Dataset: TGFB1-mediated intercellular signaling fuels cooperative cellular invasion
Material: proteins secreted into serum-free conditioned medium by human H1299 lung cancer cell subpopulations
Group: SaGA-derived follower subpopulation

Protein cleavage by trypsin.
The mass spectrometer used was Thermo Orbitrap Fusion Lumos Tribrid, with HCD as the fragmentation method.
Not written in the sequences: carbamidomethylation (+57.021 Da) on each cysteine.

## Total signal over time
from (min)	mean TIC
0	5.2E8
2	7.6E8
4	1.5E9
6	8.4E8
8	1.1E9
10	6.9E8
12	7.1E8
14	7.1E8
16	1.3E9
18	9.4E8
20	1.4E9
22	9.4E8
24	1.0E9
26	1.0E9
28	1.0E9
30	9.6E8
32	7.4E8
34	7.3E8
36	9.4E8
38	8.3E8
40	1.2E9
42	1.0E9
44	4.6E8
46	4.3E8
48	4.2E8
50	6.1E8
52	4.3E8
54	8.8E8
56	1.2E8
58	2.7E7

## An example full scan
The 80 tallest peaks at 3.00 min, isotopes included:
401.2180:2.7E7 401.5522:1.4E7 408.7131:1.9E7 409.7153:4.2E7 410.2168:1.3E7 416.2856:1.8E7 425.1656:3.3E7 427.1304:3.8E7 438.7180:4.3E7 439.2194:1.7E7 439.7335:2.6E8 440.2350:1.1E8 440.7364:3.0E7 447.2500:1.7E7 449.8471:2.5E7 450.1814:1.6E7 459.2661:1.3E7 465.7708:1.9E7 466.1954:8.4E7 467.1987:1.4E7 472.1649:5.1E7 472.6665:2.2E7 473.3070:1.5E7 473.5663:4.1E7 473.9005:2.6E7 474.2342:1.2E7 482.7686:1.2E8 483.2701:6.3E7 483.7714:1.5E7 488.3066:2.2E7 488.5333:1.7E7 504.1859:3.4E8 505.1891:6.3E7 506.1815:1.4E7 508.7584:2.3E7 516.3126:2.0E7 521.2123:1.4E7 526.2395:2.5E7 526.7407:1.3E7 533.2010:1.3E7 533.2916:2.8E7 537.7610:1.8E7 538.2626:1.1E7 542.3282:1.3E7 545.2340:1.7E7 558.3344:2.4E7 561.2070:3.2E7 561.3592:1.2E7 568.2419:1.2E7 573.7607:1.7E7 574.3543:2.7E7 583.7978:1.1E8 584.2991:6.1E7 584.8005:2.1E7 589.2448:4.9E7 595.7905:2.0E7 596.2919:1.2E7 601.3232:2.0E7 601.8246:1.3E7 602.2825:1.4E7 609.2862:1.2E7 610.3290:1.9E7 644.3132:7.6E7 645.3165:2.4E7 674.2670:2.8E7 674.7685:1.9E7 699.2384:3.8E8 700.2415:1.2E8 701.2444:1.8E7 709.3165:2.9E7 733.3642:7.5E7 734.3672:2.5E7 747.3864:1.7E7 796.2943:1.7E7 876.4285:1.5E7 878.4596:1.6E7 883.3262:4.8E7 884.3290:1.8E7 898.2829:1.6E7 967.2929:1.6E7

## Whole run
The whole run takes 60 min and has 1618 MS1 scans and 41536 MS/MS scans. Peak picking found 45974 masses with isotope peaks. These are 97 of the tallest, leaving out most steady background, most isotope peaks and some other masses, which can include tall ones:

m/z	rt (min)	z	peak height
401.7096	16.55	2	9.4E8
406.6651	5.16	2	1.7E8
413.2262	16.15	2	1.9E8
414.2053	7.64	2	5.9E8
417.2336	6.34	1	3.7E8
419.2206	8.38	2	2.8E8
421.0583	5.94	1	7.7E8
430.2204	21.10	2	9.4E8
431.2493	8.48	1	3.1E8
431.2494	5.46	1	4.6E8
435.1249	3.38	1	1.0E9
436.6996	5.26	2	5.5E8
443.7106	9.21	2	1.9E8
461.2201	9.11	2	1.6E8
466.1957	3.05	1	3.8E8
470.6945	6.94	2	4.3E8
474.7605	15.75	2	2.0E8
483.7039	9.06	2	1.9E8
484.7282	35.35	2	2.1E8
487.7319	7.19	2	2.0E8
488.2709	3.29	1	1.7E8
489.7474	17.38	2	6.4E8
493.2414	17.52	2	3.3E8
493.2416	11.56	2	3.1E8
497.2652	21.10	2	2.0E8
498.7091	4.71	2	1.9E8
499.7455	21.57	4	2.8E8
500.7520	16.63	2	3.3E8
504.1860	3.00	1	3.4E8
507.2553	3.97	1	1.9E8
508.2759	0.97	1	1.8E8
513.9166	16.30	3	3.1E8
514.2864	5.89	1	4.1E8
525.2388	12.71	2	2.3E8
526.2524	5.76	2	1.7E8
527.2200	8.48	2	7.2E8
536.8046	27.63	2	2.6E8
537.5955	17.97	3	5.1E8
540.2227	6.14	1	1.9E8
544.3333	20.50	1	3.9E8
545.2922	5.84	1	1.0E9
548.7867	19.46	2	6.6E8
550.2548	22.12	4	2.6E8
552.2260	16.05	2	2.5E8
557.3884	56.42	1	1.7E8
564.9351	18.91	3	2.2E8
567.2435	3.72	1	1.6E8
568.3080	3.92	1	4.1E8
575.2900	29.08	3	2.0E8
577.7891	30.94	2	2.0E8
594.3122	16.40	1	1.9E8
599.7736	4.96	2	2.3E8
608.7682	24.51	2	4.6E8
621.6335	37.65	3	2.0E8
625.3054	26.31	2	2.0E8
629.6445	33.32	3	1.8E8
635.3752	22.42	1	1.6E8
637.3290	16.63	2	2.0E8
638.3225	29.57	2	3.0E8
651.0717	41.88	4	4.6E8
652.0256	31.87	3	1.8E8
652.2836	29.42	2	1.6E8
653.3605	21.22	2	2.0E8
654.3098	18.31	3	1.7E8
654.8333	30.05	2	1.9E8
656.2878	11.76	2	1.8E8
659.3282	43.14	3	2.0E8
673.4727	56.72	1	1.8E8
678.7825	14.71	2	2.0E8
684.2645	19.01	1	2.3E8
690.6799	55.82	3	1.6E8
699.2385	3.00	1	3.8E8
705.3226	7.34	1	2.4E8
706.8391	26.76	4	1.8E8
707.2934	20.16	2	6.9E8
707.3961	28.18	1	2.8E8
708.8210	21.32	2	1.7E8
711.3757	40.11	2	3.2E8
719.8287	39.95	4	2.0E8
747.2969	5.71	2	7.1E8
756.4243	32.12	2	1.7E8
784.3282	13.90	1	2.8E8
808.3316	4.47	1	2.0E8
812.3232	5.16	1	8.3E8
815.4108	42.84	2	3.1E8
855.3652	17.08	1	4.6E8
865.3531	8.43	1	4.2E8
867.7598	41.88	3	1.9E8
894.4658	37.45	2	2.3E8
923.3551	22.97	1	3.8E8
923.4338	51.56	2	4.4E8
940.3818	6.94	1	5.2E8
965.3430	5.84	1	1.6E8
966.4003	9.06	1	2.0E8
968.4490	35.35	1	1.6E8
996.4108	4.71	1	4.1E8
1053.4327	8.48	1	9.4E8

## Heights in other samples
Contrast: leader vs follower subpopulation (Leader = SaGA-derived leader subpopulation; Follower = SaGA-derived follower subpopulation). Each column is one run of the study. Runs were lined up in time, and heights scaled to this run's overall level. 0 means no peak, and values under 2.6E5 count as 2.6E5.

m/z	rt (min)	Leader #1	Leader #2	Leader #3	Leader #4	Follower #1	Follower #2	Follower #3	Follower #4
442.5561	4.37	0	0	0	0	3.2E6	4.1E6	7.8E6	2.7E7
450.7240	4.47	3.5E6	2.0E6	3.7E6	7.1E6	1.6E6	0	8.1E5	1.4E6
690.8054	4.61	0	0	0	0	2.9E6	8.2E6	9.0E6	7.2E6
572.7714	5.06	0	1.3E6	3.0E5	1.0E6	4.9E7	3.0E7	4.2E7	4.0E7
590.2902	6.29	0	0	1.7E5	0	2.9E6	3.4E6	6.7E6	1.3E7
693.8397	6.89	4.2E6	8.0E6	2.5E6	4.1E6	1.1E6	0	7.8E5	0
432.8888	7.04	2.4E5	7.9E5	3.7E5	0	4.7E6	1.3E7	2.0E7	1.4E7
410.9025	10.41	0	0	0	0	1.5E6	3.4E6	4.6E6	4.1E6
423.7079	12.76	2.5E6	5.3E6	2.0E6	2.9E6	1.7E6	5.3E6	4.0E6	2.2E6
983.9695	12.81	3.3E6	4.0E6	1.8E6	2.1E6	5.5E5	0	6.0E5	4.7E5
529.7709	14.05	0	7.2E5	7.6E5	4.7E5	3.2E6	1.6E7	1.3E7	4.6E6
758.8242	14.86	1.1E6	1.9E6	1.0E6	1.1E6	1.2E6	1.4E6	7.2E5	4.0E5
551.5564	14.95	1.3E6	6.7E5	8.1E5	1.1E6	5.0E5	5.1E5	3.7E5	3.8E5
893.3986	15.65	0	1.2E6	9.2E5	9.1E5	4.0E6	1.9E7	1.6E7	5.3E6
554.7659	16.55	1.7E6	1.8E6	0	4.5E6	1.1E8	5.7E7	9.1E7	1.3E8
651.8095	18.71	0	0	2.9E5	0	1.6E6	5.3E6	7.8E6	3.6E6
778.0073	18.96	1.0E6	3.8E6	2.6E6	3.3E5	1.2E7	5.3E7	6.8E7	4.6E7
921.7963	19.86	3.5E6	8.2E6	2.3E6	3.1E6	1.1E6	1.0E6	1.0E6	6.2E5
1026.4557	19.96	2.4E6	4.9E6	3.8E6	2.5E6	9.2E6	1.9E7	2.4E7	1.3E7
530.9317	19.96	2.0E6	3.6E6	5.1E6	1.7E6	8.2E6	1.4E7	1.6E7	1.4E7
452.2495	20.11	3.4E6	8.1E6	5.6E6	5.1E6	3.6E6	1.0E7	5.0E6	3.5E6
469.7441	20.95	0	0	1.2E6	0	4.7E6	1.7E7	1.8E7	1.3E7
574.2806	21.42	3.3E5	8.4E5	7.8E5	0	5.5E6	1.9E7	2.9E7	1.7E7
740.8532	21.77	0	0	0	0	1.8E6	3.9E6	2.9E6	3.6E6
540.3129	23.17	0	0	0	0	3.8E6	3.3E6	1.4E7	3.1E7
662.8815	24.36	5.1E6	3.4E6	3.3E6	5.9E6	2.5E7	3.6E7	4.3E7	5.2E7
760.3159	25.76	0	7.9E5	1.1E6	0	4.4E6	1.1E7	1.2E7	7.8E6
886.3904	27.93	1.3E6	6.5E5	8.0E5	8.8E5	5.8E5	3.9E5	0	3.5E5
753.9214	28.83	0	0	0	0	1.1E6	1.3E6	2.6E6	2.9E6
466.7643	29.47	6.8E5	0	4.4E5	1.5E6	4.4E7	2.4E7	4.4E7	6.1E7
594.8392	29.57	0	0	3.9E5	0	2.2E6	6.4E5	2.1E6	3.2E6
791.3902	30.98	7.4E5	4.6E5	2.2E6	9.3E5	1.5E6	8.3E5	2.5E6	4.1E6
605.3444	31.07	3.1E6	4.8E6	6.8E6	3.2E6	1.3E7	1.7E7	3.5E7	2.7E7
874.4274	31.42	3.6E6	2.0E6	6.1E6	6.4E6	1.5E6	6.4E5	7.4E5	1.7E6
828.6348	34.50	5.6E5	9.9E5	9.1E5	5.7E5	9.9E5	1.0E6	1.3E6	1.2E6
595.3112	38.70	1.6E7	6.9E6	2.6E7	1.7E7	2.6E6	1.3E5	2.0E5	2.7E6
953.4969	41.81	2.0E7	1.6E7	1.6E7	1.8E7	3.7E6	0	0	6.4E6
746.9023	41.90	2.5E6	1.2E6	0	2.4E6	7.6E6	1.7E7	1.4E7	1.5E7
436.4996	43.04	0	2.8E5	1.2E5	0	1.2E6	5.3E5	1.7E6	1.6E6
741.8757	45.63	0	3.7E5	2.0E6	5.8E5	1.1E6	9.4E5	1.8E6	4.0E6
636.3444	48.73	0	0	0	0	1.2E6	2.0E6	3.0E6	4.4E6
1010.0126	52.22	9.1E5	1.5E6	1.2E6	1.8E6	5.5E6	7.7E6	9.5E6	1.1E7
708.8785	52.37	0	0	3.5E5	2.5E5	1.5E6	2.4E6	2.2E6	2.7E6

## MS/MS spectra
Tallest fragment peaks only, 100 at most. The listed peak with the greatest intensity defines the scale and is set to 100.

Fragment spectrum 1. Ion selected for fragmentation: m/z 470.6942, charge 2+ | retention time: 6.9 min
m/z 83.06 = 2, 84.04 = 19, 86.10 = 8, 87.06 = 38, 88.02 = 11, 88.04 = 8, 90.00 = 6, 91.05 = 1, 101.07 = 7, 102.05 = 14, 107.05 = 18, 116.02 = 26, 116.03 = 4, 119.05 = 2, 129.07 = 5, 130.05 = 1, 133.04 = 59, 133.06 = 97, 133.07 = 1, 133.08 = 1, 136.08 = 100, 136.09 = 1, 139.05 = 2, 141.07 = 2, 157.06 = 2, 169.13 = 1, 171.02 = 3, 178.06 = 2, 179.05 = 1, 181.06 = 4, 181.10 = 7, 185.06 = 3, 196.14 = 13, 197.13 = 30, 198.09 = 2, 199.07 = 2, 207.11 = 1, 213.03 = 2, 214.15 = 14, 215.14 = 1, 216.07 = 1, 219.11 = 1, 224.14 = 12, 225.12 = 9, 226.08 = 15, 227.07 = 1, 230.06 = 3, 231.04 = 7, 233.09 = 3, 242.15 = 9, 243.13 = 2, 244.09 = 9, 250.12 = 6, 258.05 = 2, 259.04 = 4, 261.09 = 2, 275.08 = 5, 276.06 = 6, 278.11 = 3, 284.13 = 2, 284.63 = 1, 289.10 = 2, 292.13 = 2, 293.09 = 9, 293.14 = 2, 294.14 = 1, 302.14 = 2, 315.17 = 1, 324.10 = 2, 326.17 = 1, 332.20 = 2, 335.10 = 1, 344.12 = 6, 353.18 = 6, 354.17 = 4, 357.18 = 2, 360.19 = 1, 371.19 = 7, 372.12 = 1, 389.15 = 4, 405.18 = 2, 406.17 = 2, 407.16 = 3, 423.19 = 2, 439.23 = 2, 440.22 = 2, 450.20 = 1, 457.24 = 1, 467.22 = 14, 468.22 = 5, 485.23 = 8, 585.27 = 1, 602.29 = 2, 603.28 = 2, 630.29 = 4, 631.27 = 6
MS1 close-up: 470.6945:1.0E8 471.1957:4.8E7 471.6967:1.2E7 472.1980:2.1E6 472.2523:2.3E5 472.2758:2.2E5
Sequences that fit: {"QLENYCN": "very high"}
From: Insulin (INS, P01308)
Annotation: 136.08: imm Y, 133.06: y1, 133.04: imm C(cam), 87.06: imm N, 84.04: imm E-H2O, 226.08: internal EN-H2O, 214.15: a2, 467.22: b4-H2O, 102.05: imm E, 224.14: b2-H2O, 244.09: internal EN, 293.09: y2, 242.15: b2, 225.12: b2-NH3, 485.23: b4, 86.10: imm L/I, 101.07: a1, 371.19: b3, 631.27: b5-NH3, 250.12: internal NY-CO, 353.18: b3-H2O, 276.06: y2-NH3, 275.08: y2-H2O, 389.15: internal ENY-H2O, 116.03: y1-NH3, 630.29: b5-H2O, 354.17: b3-NH3, 278.11: internal NY, 407.16: internal ENY, 243.13: internal LE, 357.18: internal LEN, 324.10: internal YC, 215.14: internal LE-CO, 457.24: a4

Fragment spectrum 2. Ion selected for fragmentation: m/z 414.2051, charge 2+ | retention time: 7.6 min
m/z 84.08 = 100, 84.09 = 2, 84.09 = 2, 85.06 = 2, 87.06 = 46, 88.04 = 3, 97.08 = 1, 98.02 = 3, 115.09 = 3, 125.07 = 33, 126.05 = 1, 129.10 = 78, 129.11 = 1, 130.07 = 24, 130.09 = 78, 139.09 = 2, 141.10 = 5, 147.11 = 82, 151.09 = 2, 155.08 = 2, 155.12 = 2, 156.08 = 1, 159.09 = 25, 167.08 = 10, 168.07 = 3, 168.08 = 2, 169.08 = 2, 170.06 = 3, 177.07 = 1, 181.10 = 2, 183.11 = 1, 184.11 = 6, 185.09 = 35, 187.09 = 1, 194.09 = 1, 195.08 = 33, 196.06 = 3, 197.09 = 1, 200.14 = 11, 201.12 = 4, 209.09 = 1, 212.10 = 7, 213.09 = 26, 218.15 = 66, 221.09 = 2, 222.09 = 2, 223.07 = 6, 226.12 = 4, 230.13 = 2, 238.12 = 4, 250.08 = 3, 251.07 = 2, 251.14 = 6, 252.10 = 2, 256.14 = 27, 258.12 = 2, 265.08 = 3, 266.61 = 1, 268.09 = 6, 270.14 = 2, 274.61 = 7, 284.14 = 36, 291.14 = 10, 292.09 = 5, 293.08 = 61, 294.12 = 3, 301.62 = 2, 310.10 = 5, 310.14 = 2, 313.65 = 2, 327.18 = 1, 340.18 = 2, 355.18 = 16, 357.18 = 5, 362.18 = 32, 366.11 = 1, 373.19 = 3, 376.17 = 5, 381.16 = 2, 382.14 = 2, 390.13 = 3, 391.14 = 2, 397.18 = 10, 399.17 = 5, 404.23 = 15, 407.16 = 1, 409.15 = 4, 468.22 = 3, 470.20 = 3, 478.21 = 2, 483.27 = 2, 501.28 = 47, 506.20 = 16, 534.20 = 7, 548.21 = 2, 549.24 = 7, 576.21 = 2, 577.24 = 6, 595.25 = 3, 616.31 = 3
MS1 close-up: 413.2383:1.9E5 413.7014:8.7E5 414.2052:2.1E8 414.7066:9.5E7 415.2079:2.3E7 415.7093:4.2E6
Sequences that fit: {"NPDPWAK": "very high"}
From: Serotransferrin (TF, P02787)
Annotation: 84.08: imm K-NH3, 147.11: y1, 130.09: y1-NH3, 129.10: y1-H2O, 218.15: y2, 501.28: y4, 87.06: a1, 195.08: b2-NH3, 159.09: imm W, 355.18: internal PWA, 404.23: y3, 200.14: y2-H2O, 212.10: b2, 184.11: a2, 251.14: y4++, 310.10: b3-NH3, 399.17: internal DPW, 357.18: y6++, 201.12: y2-NH3, 616.31: y5, 470.20: internal DPWA, 88.04: imm D, 310.14: internal PDP, 483.27: y4-H2O, 194.09: b2-H2O, 407.16: b4-NH3

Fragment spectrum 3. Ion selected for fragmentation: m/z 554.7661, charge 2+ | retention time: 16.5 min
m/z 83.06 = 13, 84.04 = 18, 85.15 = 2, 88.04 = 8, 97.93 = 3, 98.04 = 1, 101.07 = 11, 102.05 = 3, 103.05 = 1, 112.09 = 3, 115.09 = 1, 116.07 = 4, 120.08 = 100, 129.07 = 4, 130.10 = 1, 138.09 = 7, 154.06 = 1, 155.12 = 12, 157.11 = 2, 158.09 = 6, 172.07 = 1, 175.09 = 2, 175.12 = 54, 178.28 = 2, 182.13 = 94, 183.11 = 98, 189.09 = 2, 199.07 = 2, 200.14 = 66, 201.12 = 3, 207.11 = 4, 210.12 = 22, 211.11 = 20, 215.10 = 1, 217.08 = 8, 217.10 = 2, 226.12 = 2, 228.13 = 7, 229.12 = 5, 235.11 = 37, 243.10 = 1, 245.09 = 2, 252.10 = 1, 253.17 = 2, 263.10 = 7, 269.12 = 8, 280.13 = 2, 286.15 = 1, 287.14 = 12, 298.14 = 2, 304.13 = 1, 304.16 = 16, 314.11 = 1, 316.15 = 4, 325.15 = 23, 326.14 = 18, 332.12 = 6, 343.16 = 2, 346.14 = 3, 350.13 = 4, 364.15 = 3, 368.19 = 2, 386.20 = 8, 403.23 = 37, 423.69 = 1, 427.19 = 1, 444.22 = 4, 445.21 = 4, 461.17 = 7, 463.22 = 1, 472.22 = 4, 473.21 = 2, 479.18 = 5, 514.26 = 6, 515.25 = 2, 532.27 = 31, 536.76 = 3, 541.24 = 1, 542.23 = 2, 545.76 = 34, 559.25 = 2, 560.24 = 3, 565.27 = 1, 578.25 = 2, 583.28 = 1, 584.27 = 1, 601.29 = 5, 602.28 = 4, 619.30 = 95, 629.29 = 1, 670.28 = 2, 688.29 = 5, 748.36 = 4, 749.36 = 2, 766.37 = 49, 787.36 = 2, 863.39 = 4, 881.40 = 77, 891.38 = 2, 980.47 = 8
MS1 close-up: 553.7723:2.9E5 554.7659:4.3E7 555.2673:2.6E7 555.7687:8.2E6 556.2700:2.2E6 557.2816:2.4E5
Sequences that fit: {"QVDFSEVER": "very high"}
From: Plasminogen activator inhibitor 1 (SERPINE1, P05121)
Annotation: 120.08: imm F, 619.30: y5, 881.40: y7, 200.14: a2, 175.12: y1, 766.37: y6, 235.11: internal FS, 403.23: y3, 545.76: p-H2O++, 532.27: y4, 325.15: b3-H2O, 210.12: b2-H2O, 211.11: b2-NH3, 84.04: imm E-H2O, 326.14: b3-NH3, 304.16: y2, 287.14: y2-NH3, 101.07: a1, 386.20: y3-NH3, 217.08: internal SE, 980.47: y8, 88.04: imm D, 263.10: internal DF, 228.13: b2, 332.12: internal DFS-H2O, 514.26: y4-H2O, 158.09: y1-NH3, 601.29: y5-H2O, 229.12: internal EV, 479.18: internal DFSE, 688.29: b6-H2O, 350.13: internal DFS, 316.15: internal SEV, 863.39: y7-H2O, 207.11: internal FS-CO, 472.22: b4-H2O, 602.28: y5-NH3, 748.36: y6-H2O, 102.05: imm E, 560.24: b5-NH3, 364.15: internal FSE, 112.09: imm R-NH3, 201.12: internal EV-CO, 346.14: internal FSE-H2O, 298.14: internal SEV-H2O, 199.07: internal SE-H2O, 343.16: b3, 473.21: b4-NH3, 787.36: b7-H2O, 559.25: b5-H2O, 189.09: internal SE-CO, 157.11: y1-H2O, 286.15: y2-H2O, 215.10: internal VD, 463.22: internal FSEV

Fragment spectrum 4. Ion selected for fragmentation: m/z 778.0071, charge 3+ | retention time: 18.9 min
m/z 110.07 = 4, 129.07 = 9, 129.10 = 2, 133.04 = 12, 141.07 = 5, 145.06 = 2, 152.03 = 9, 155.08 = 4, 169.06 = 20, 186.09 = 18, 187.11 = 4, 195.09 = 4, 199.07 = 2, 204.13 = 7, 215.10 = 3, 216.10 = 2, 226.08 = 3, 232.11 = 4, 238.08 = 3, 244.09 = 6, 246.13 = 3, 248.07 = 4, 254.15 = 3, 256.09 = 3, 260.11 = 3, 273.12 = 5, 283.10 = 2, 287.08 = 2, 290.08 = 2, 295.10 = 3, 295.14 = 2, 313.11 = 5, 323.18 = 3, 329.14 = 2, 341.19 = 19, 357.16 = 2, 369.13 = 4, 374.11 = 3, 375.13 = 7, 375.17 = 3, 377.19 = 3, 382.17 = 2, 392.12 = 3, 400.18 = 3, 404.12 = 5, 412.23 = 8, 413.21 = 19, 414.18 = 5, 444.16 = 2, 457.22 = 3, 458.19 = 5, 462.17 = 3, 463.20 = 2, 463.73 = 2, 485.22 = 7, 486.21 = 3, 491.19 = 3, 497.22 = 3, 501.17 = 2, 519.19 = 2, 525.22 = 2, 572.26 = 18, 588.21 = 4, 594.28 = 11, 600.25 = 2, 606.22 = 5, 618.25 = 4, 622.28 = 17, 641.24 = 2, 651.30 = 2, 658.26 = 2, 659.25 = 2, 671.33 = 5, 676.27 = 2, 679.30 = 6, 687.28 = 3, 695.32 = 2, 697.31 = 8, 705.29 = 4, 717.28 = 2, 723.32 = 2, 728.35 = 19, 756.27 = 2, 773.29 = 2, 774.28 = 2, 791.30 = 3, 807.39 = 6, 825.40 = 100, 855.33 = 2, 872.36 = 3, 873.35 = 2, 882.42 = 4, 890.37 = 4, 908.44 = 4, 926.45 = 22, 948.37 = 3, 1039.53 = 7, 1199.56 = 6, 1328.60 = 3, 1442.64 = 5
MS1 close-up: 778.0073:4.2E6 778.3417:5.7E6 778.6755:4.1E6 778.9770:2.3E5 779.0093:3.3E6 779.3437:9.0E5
Sequences that fit: {"GQSGSCVDVNECLTPGVCAHGK": "very high"}
From: Latent-transforming growth factor beta-binding protein 2 (LTBP2, Q14767)
Annotation: 825.40: y8, 926.45: y9, 169.06: b2-NH3, 413.21: y8++, 341.19: y3, 728.35: y7, 186.09: b2, 572.26: y5, 622.28: internal PGVCAH, 133.04: imm C(cam), 412.23: y4, 375.13: internal CVD, 204.13: y2, 485.22: internal PGVCA, 1039.53: y10, 1199.56: y11, 244.09: internal NE, 671.33: y6, 1442.64: y13, 404.12: internal NEC, 273.12: b3, 458.19: internal DVNE, 313.11: b4-NH3, 414.18: internal PGVC, 110.07: imm H, 155.08: internal PG, 232.11: internal CV-CO, 908.44: y9-H2O, 187.11: y2-NH3, 369.13: internal CAH, 195.09: internal HG, 248.07: internal SC, 890.37: b9, 791.30: b8, 254.15: internal PGV, 462.17: internal SCVD, 226.08: internal NE-H2O, 392.12: internal SGSC, 323.18: y3-H2O, 872.36: b9-H2O, 375.17: internal CLT, 256.09: b3-NH3, 215.10: internal VD, 1328.60: y12, 260.11: internal CV, 329.14: internal DVN, 290.08: internal EC, 658.26: b7-H2O, 129.10: y1-H2O, 463.73: y9++, 773.29: b8-H2O, 676.27: b7, 145.06: internal SG, 357.16: internal CLT-H2O, 873.35: b9-NH3, 216.10: internal QS

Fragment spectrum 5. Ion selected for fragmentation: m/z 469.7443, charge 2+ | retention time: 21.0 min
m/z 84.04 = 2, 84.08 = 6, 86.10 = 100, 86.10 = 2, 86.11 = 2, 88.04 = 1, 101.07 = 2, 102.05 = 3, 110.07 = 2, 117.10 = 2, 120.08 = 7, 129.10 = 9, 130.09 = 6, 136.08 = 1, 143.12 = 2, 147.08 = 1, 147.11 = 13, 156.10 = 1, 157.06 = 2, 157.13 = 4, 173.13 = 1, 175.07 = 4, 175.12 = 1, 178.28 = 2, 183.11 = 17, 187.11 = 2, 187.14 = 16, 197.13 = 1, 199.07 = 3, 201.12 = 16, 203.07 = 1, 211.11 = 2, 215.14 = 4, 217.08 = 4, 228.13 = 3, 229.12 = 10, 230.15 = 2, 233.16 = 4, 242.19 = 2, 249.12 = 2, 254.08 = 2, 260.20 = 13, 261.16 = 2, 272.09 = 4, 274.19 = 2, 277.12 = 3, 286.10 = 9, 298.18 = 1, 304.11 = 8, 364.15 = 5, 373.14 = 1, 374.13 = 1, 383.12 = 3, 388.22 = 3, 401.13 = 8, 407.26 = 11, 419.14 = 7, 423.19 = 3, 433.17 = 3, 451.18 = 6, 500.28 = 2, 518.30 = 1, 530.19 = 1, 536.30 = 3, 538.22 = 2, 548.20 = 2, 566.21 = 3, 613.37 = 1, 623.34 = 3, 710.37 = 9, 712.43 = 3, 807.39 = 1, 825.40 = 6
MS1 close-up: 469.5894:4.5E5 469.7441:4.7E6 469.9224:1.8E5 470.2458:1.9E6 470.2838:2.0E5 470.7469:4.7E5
Sequences that fit: {"LDSSEFLK": "very high"}
From: Follistatin-related protein 1 (FSTL1, Q12841)
Annotation: 86.10: imm L/I, 201.12: a2, 147.11: y1, 260.20: y2, 407.26: y3, 229.12: b2, 710.37: y6, 129.10: y1-H2O, 286.10: internal SSE-H2O, 304.11: internal SSE, 120.08: imm F, 419.14: internal DSSE, 130.09: y1-NH3, 825.40: y7, 451.18: internal SSEF, 84.08: imm K-NH3, 364.15: internal SEF, 217.08: internal SE, 233.16: internal FL-CO, 175.07: internal SS, 277.12: internal EF, 623.34: y5, 102.05: imm E, 536.30: y4, 199.07: internal SE-H2O, 157.06: internal SS-H2O, 84.04: imm E-H2O, 242.19: y2-H2O, 249.12: internal EF-CO, 261.16: internal FL, 211.11: b2-H2O, 807.39: y7-H2O, 88.04: imm D, 203.07: internal DS, 147.08: internal SS-CO, 518.30: y4-H2O

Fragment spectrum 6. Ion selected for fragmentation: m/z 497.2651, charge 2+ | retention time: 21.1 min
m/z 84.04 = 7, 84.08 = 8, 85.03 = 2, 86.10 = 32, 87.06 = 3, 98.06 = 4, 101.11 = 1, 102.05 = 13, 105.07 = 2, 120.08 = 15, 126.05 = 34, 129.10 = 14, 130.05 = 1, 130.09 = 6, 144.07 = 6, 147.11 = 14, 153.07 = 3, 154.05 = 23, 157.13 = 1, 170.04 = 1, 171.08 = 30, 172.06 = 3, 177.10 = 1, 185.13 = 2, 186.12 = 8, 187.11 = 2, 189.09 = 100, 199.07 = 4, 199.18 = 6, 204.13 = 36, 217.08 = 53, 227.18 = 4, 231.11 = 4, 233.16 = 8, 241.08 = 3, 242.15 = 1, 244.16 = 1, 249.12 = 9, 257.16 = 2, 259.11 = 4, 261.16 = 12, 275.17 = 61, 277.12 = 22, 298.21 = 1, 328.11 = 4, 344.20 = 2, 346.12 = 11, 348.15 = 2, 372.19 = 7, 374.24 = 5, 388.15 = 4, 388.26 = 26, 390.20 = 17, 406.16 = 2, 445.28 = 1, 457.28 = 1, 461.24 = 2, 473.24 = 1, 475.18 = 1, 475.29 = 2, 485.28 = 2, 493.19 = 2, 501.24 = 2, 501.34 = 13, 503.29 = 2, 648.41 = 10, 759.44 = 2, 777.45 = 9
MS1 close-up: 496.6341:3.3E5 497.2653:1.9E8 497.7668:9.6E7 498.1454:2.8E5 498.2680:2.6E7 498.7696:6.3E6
Sequences that fit: {"SEEFLIAGK": "very high"}
From: Metalloproteinase inhibitor 1 (TIMP1, P01033)
Annotation: 189.09: a2, 275.17: y3, 217.08: b2, 204.13: y2, 86.10: imm L/I, 388.26: y4, 277.12: internal EF, 390.20: internal EFL, 120.08: imm F, 129.10: y1-H2O, 147.11: y1, 501.34: y5, 102.05: imm E, 261.16: internal FL, 346.12: b3, 648.41: y6, 249.12: internal EF-CO, 777.45: y7, 84.08: imm K-NH3, 186.12: y2-H2O, 233.16: internal FL-CO, 372.19: internal EFL-H2O, 84.04: imm E-H2O, 130.09: y1-NH3, 199.18: internal LI-CO, 374.24: internal FLI, 227.18: internal LI, 328.11: b3-H2O, 199.07: b2-H2O, 259.11: internal EF-H2O, 388.15: internal EEF-H2O, 503.29: internal EFLI, 759.44: y7-H2O, 185.13: internal IA, 187.11: y2-NH3, 257.16: y3-H2O, 406.16: internal EEF, 493.19: b4, 445.28: internal FLIA, 298.21: internal LIA, 157.13: internal IA-CO, 242.15: internal IAG, 475.18: b4-H2O, 101.11: imm K

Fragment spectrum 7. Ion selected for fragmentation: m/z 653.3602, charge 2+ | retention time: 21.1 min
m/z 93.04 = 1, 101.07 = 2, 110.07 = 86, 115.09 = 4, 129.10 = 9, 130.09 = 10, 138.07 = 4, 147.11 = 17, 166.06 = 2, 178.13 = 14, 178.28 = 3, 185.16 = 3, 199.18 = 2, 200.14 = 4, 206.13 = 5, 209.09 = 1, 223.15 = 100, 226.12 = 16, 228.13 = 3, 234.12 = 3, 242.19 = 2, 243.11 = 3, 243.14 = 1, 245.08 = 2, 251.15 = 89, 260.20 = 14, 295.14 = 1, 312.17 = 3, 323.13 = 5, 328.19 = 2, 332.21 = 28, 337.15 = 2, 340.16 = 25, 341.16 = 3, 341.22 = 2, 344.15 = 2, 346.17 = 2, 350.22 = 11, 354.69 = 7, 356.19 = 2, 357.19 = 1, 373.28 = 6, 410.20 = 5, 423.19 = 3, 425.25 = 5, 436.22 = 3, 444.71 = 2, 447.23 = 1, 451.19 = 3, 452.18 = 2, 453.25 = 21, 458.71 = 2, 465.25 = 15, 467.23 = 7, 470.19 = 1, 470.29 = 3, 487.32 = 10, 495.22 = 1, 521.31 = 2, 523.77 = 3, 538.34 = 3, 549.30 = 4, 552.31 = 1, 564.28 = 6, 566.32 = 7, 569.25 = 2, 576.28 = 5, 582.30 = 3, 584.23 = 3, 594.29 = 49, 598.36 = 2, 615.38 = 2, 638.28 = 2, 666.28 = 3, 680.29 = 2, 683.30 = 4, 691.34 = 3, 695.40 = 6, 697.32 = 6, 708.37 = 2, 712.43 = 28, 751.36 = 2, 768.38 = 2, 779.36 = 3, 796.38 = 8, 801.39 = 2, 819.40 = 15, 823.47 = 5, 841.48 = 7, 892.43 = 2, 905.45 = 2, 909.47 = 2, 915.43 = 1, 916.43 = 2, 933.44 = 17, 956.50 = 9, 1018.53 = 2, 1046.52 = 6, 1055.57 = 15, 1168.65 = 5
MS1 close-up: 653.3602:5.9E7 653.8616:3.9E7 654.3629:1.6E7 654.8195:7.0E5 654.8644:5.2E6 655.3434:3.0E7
Sequences that fit: {"HLVDEPQNLIK": "very high"}
From: Albumin (ALB, P02769, Bos taurus), a common contaminant
Annotation: 223.15: a2, 251.15: b2, 110.07: imm H, 594.29: b5, 712.43: y6, 332.21: b3-H2O, 340.16: internal PQN, 453.25: internal PQNL, 147.11: y1, 933.44: b8, 226.12: internal PQ, 1055.57: y9, 465.25: b4, 819.40: b7, 260.20: y2, 350.22: b3, 130.09: y1-NH3, 487.32: y4, 129.10: y1-H2O, 956.50: y8, 841.48: y7, 467.23: b8++, 1046.52: b9, 373.28: y3, 695.40: y6-NH3, 576.28: b5-H2O, 410.20: b7++, 1168.65: y10, 823.47: y7-H2O, 200.14: internal NL-CO, 228.13: internal NL, 691.34: b6, 470.29: y4-NH3, 523.77: b9++, 243.11: internal QN, 615.38: y5, 341.22: internal NLI, 905.45: a8, 346.17: b6++, 242.19: y2-H2O, 1018.53: a9, 801.39: b7-H2O, 245.08: internal DE, 458.71: b8-NH3++, 598.36: y5-NH3, 356.19: internal QNL, 328.19: internal LVD, 101.07: imm Q, 344.15: internal VDE, 470.19: internal DEPQ, 915.43: b8-H2O, 447.23: b4-H2O

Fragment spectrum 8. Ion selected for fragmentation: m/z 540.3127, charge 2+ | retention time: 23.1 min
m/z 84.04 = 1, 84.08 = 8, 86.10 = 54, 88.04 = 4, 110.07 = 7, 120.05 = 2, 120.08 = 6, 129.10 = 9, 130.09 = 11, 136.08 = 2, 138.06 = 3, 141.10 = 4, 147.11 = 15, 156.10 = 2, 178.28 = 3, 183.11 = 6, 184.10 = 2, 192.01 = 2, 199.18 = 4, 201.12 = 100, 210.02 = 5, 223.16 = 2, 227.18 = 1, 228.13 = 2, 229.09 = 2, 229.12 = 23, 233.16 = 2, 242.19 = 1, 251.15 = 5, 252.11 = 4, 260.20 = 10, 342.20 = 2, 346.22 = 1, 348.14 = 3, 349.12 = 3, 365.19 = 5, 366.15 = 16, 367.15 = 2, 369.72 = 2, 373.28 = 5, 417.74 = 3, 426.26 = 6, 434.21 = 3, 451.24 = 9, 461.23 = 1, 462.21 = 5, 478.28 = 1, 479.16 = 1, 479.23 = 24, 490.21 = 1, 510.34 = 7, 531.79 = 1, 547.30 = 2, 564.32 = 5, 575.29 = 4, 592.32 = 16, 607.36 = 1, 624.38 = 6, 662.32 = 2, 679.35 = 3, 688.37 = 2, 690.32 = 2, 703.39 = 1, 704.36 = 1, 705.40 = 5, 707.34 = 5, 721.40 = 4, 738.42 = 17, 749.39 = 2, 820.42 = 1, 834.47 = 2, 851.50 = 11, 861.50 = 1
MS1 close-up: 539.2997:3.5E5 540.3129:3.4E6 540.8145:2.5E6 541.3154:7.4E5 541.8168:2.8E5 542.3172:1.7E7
Sequences that fit: {"DLLNNHILK": "very high"}
From: Transforming growth factor-beta-induced protein ig-h3 (TGFBI, Q15582)
Annotation: 201.12: a2, 86.10: imm L/I, 479.23: internal LNNH, 229.12: b2, 738.42: y6, 366.15: internal NNH, 147.11: y1, 130.09: y1-NH3, 851.50: y7, 260.20: y2, 129.10: y1-H2O, 84.08: imm K-NH3, 510.34: y4, 110.07: imm H, 426.26: y7++, 624.38: y5, 365.19: internal NHI, 707.34: b6, 373.28: y3, 251.15: internal HI, 252.11: internal NH, 721.40: y6-NH3, 88.04: a1, 199.18: internal LL-CO, 417.74: y7-NH3++, 679.35: a6, 834.47: y7-NH3, 223.16: internal HI-CO, 228.13: internal LN, 342.20: b3, 369.72: y6++, 229.09: internal NN, 690.32: b6-NH3, 242.19: y2-H2O, 478.28: internal NHIL, 820.42: b7, 607.36: y5-NH3, 227.18: internal LL

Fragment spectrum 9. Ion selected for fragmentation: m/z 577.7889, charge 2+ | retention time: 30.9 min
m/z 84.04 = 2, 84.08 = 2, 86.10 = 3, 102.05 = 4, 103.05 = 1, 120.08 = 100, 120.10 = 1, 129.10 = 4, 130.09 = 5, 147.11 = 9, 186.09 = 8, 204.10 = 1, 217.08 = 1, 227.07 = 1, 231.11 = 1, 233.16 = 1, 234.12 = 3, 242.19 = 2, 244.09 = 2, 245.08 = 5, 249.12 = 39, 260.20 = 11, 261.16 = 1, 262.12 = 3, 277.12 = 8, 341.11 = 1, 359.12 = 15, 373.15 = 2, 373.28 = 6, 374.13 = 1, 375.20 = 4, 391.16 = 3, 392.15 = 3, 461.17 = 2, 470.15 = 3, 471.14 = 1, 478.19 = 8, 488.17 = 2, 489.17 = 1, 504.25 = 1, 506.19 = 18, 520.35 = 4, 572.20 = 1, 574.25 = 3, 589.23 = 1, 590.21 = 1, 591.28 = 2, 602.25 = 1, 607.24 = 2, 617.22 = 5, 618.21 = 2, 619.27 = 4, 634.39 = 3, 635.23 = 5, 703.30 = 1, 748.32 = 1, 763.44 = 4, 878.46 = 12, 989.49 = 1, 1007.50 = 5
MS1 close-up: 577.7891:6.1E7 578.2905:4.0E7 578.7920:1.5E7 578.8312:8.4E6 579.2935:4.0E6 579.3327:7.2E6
Sequences that fit: {"FEDENFILK": "very high"}
From: Peptidyl-prolyl cis-trans isomerase A (PPIA, P62937)
Annotation: 120.08: imm F, 249.12: a2, 506.19: internal DENF, 359.12: internal DEN, 878.46: y7, 260.20: y2, 147.11: y1, 277.12: b2, 373.28: y3, 245.08: internal ED, 635.23: b5, 617.22: b5-H2O, 1007.50: y8, 130.09: y1-NH3, 102.05: imm E, 129.10: y1-H2O, 520.35: y4, 763.44: y6, 375.20: internal NFI, 634.39: y5, 391.16: internal ENF, 262.12: internal NF, 86.10: imm L/I, 234.12: internal NF-CO, 392.15: b3, 244.09: internal EN, 84.08: imm K-NH3, 84.04: imm E-H2O, 607.24: a5, 373.15: internal ENF-H2O, 242.19: y2-H2O, 227.07: internal ED-H2O, 989.49: y8-H2O, 341.11: internal DEN-H2O, 233.16: internal FI-CO, 217.08: internal ED-CO, 504.25: internal ENFI, 261.16: internal FI

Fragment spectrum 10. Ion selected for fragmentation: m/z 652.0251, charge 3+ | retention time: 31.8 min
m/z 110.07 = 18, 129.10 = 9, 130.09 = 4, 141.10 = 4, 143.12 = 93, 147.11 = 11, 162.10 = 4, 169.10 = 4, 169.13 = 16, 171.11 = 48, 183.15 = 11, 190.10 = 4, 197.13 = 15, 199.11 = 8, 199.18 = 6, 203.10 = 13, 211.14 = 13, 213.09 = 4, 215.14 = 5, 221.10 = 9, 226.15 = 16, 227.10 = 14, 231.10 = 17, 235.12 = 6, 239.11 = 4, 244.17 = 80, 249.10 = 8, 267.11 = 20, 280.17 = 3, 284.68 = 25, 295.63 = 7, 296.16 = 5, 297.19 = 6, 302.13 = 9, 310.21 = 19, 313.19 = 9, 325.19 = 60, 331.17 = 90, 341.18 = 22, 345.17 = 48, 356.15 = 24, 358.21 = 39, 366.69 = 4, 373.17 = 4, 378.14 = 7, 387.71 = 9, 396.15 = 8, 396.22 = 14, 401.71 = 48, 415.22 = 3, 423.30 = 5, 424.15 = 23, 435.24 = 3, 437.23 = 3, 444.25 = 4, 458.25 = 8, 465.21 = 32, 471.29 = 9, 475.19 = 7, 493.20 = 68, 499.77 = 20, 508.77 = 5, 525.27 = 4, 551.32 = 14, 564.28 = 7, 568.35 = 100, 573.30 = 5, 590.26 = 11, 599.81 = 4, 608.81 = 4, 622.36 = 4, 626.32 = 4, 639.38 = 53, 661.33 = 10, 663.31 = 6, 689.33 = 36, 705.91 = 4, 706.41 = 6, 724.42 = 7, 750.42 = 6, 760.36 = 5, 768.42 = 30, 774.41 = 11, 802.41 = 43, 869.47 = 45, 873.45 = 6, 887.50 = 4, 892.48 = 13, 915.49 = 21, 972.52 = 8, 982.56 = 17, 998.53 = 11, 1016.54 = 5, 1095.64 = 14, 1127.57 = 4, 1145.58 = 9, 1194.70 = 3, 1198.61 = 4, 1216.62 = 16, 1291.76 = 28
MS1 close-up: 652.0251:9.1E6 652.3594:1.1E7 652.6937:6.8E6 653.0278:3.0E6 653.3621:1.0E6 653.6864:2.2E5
Sequences that fit: {"VAPEEHPVLLTEAPLNPK": "very high"}
From: Actin, cytoplasmic 2 (ACTG1, P63261) (or a close relative)
Annotation: 568.35: y5, 143.12: a2, 244.17: y2, 493.20: internal PEEH, 325.19: internal PLN, 639.38: y6, 171.11: b2, 869.47: y8, 358.21: y3, 689.33: internal PEEHPV, 768.42: y7, 1291.76: y12, 284.68: y5++, 356.15: internal PEE, 341.18: y3-NH3, 267.11: internal EH, 310.21: internal PVL, 110.07: imm H, 231.10: internal TE, 982.56: y9, 169.13: internal PV-CO, 226.15: y2-H2O, 197.13: internal PV, 551.32: y5-NH3, 396.22: internal APLN, 227.10: internal PE, 1095.64: y10, 892.48: y16++, 203.10: internal TE-CO, 211.14: internal PL, 183.15: internal PL-CO, 147.11: y1, 590.26: internal PEEHP, 302.13: internal TEA, 471.29: y4, 129.10: y1-H2O, 199.11: internal PE-CO, 972.52: b9, 249.10: internal EH-H2O, 396.15: internal EEH, 378.14: internal EEH-H2O, 706.41: y13-H2O++ M+1, 235.12: internal HP, 663.31: b6, 750.42: y7-H2O, 423.30: internal PVLL, 215.14: internal LT, 760.36: b7, 705.91: y13-H2O++, 141.10: internal AP-CO, 239.11: internal EH-CO, 130.09: y1-NH3, 622.36: y6-NH3, 213.09: internal TE-H2O, 169.10: internal AP, 435.24: y8++, 1194.70: y11, 415.22: internal LTEA

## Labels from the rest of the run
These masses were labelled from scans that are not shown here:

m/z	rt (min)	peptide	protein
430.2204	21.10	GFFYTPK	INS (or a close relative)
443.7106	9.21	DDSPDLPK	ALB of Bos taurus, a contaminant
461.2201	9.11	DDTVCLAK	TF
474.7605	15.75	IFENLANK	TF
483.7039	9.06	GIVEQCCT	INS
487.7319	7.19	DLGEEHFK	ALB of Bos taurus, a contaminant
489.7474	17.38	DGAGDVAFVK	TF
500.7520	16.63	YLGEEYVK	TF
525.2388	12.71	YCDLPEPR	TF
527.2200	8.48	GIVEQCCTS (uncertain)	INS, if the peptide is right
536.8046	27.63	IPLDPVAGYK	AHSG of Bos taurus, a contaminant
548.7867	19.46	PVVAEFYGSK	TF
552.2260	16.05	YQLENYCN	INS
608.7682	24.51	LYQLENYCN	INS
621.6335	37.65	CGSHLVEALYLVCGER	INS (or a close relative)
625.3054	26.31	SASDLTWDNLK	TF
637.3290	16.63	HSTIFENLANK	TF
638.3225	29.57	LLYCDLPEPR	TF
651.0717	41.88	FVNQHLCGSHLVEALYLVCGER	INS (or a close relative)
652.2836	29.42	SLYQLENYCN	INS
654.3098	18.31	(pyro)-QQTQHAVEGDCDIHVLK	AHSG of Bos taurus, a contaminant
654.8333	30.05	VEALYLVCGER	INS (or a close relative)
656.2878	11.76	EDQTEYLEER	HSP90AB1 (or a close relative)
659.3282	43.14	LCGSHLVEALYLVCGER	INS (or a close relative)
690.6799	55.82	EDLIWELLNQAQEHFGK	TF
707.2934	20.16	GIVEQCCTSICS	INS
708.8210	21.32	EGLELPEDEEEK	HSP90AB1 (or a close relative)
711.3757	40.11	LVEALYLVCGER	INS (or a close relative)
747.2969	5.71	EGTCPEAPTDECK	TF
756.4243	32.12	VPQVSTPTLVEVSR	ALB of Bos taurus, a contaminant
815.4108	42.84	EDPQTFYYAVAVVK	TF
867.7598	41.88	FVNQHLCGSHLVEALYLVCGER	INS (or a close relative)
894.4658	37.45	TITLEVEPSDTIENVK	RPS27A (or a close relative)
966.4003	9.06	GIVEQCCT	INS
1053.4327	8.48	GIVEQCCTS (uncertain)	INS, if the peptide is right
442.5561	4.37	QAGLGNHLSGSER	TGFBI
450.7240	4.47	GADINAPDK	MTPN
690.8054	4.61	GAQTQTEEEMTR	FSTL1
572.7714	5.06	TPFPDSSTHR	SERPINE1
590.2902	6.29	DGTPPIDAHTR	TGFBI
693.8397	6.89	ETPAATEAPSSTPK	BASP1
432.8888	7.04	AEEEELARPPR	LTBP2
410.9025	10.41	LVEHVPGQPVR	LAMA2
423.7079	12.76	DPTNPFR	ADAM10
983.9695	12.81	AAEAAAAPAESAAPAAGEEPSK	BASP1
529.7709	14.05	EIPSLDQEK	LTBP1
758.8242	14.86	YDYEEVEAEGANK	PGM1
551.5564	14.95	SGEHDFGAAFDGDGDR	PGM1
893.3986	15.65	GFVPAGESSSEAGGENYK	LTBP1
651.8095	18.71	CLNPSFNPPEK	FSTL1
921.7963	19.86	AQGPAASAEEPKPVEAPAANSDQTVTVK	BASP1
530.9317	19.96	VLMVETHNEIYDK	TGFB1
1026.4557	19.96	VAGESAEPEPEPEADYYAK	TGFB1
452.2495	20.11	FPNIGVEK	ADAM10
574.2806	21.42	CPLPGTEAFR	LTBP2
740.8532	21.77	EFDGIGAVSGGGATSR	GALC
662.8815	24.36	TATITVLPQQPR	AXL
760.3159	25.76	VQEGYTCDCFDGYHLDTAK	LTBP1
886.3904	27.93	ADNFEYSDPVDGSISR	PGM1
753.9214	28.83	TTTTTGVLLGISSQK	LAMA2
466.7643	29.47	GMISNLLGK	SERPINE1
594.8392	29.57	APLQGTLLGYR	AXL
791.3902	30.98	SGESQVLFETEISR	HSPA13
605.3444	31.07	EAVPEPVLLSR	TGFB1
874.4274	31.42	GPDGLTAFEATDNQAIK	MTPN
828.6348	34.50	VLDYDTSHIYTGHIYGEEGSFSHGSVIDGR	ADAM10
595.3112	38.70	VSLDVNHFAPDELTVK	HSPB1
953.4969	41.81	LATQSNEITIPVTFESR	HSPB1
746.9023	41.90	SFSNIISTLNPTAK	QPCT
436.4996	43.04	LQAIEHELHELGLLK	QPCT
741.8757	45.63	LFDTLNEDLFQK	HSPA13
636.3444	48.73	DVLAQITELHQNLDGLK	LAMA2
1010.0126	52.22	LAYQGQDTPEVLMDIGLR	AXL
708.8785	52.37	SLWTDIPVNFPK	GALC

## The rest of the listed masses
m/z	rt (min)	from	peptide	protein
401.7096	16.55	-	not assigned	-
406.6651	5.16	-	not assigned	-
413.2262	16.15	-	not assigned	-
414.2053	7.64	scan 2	NPDPWAK	TF
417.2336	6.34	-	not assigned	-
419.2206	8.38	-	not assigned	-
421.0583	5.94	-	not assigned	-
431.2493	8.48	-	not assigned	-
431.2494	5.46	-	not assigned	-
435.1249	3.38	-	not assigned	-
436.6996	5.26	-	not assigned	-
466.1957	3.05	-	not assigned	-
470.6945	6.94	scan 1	QLENYCN	INS
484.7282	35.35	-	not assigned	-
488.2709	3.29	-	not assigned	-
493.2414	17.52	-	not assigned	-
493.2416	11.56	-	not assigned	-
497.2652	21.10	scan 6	SEEFLIAGK	TIMP1
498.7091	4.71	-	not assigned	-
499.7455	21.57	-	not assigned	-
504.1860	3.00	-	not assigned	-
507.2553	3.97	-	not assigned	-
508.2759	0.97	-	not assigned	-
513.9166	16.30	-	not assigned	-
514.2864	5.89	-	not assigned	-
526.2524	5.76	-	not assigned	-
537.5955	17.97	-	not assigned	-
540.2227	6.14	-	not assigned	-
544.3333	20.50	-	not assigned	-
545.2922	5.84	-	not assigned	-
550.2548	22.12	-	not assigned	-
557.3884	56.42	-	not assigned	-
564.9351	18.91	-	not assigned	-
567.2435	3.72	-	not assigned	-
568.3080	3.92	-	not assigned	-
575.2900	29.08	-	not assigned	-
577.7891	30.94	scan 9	FEDENFILK	PPIA
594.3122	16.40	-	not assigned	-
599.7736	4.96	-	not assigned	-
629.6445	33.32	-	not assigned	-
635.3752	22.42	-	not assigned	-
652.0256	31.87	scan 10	VAPEEHPVLLTEAPLNPK	ACTG1 (or a close relative)
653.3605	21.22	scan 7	HLVDEPQNLIK	ALB of Bos taurus, a contaminant
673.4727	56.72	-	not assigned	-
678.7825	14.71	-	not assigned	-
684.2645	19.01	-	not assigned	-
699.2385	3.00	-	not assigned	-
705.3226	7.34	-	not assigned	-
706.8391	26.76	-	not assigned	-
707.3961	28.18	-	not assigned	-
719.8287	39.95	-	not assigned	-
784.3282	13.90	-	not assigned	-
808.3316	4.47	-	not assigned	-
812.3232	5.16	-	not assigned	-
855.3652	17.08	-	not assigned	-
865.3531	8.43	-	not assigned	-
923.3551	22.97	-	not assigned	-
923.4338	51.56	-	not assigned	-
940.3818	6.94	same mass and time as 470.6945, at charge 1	QLENYCN	INS
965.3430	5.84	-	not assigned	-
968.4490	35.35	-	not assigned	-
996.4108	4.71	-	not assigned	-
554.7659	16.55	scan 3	QVDFSEVER	SERPINE1
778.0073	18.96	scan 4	GQSGSCVDVNECLTPGVCAHGK	LTBP2
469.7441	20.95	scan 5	LDSSEFLK	FSTL1
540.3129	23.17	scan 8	DLLNNHILK	TGFBI

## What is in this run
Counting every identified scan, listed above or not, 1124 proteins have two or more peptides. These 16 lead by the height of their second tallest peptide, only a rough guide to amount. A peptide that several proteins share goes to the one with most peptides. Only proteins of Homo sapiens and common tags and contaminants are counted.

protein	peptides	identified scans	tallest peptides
Insulin (INS, P01308)	35	133	9.4E8 7.2E8 6.9E8
Serotransferrin (TF, P02787)	210	391	7.1E8 6.6E8 6.4E8
Alpha-2-HS-glycoprotein (AHSG, P12763, Bos taurus), a common contaminant	51	79	2.6E8 2.1E8 1.7E8
Albumin (ALB, P02769, Bos taurus), a common contaminant	122	190	2.0E8 2.0E8 1.9E8
Heat shock protein HSP 90-beta (HSP90AB1, P08238)	99	144	1.8E8 1.7E8 1.2E8
Actin, cytoplasmic 2 (ACTG1, P63261)	62	110	1.8E8 1.3E8 9.2E7
Plasminogen activator inhibitor 1 (SERPINE1, P05121)	76	135	1.2E8 1.1E8 6.1E7
Heat shock protein HSP 90-alpha (HSP90AA1, P07900)	61	101	1.0E8 9.7E7 5.6E7
Alpha-enolase (ENO1, P06733)	78	111	1.1E8 8.2E7 7.6E7
Metalloproteinase inhibitor 1 (TIMP1, P01033)	38	48	2.0E8 7.9E7 7.0E7
Neurosecretory protein VGF (VGF, O15240)	80	118	7.4E7 7.3E7 3.7E7
Gelsolin (GSN, P06396)	101	136	9.2E7 7.0E7 4.5E7
Peptidyl-prolyl cis-trans isomerase A (PPIA, P62937)	25	35	2.0E8 6.8E7 3.0E7
Profilin-1 (PFN1, P07737)	25	33	1.0E8 6.7E7 5.3E7
Cofilin-1 (CFL1, P23528)	20	23	1.2E8 6.4E7 2.9E7
Ubiquitin-ribosomal protein eS31 fusion protein (RPS27A, P62979) (or a close relative)	13	20	2.3E8 6.4E7 4.4E7

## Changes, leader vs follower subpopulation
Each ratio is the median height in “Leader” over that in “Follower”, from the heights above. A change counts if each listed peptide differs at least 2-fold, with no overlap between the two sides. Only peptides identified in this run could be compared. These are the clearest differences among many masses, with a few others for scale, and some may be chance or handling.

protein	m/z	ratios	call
Heat shock protein beta-1 (HSPB1, P04792)	953.4969, 595.3112	8.6, 12	more in Leader
Brain acid soluble protein 1 (BASP1, P80723)	693.8397, 921.7963, 983.9695	8, 3.3, 5.3	more in Leader
Myotrophin (MTPN, P58546)	450.7240, 874.4274	3.3, 4.3	more in Leader
Phosphoglucomutase-1 (PGM1, P36871)	758.8242, 886.3904, 551.5564	1.1, 2.3, 2.2	not clearly different
Disintegrin and metalloproteinase domain-containing protein 10 (ADAM10, O14672)	452.2495, 423.7079, 828.6348	1.2, 0.87, 0.673	not clearly different
Heat shock 70 kDa protein 13 (HSPA13, P48723)	791.3902, 741.8757	0.42, 0.33	not clearly different
Transforming growth factor beta-1 proprotein (TGFB1, P01137)	605.3444, 1026.4557, 530.9317	0.18, 0.2, 0.2	less in Leader
Glutaminyl-peptide cyclotransferase (QPCT, Q16769)	746.9023, 436.4996	0.12, under 0.19	less in Leader
Tyrosine-protein kinase receptor UFO (AXL, P30530)	662.8815, 1010.0126, 594.8392	0.11, 0.16, under 0.12	less in Leader
Laminin subunit alpha-2 (LAMA2, P24043)	410.9025, 636.3444, 753.9214	under 0.069, under 0.1, under 0.13	less in Leader, where it was not detected
Galactocerebrosidase (GALC, P54803)	740.8532, 708.8785	under 0.08, under 0.11	less in Leader
Latent-transforming growth factor beta-binding protein 1 (LTBP1, Q14766)	760.3159, 893.3986, 529.7709	0.056, 0.086, 0.068	less in Leader
Transforming growth factor-beta-induced protein ig-h3 (TGFBI, Q15582)	540.3129, 442.5561, 590.2902	under 0.029, under 0.044, under 0.051	less in Leader
Follistatin-related protein 1 (FSTL1, Q12841)	469.7441, 690.8054, 651.8095	under 0.017, under 0.034, under 0.058	less in Leader
Latent-transforming growth factor beta-binding protein 2 (LTBP2, Q14767)	778.0073, 574.2806, 432.8888	0.036, 0.031, 0.023	less in Leader
Plasminogen activator inhibitor 1 (SERPINE1, P05121)	554.7659, 572.7714, 466.7643	0.017, 0.016, 0.013	less in Leader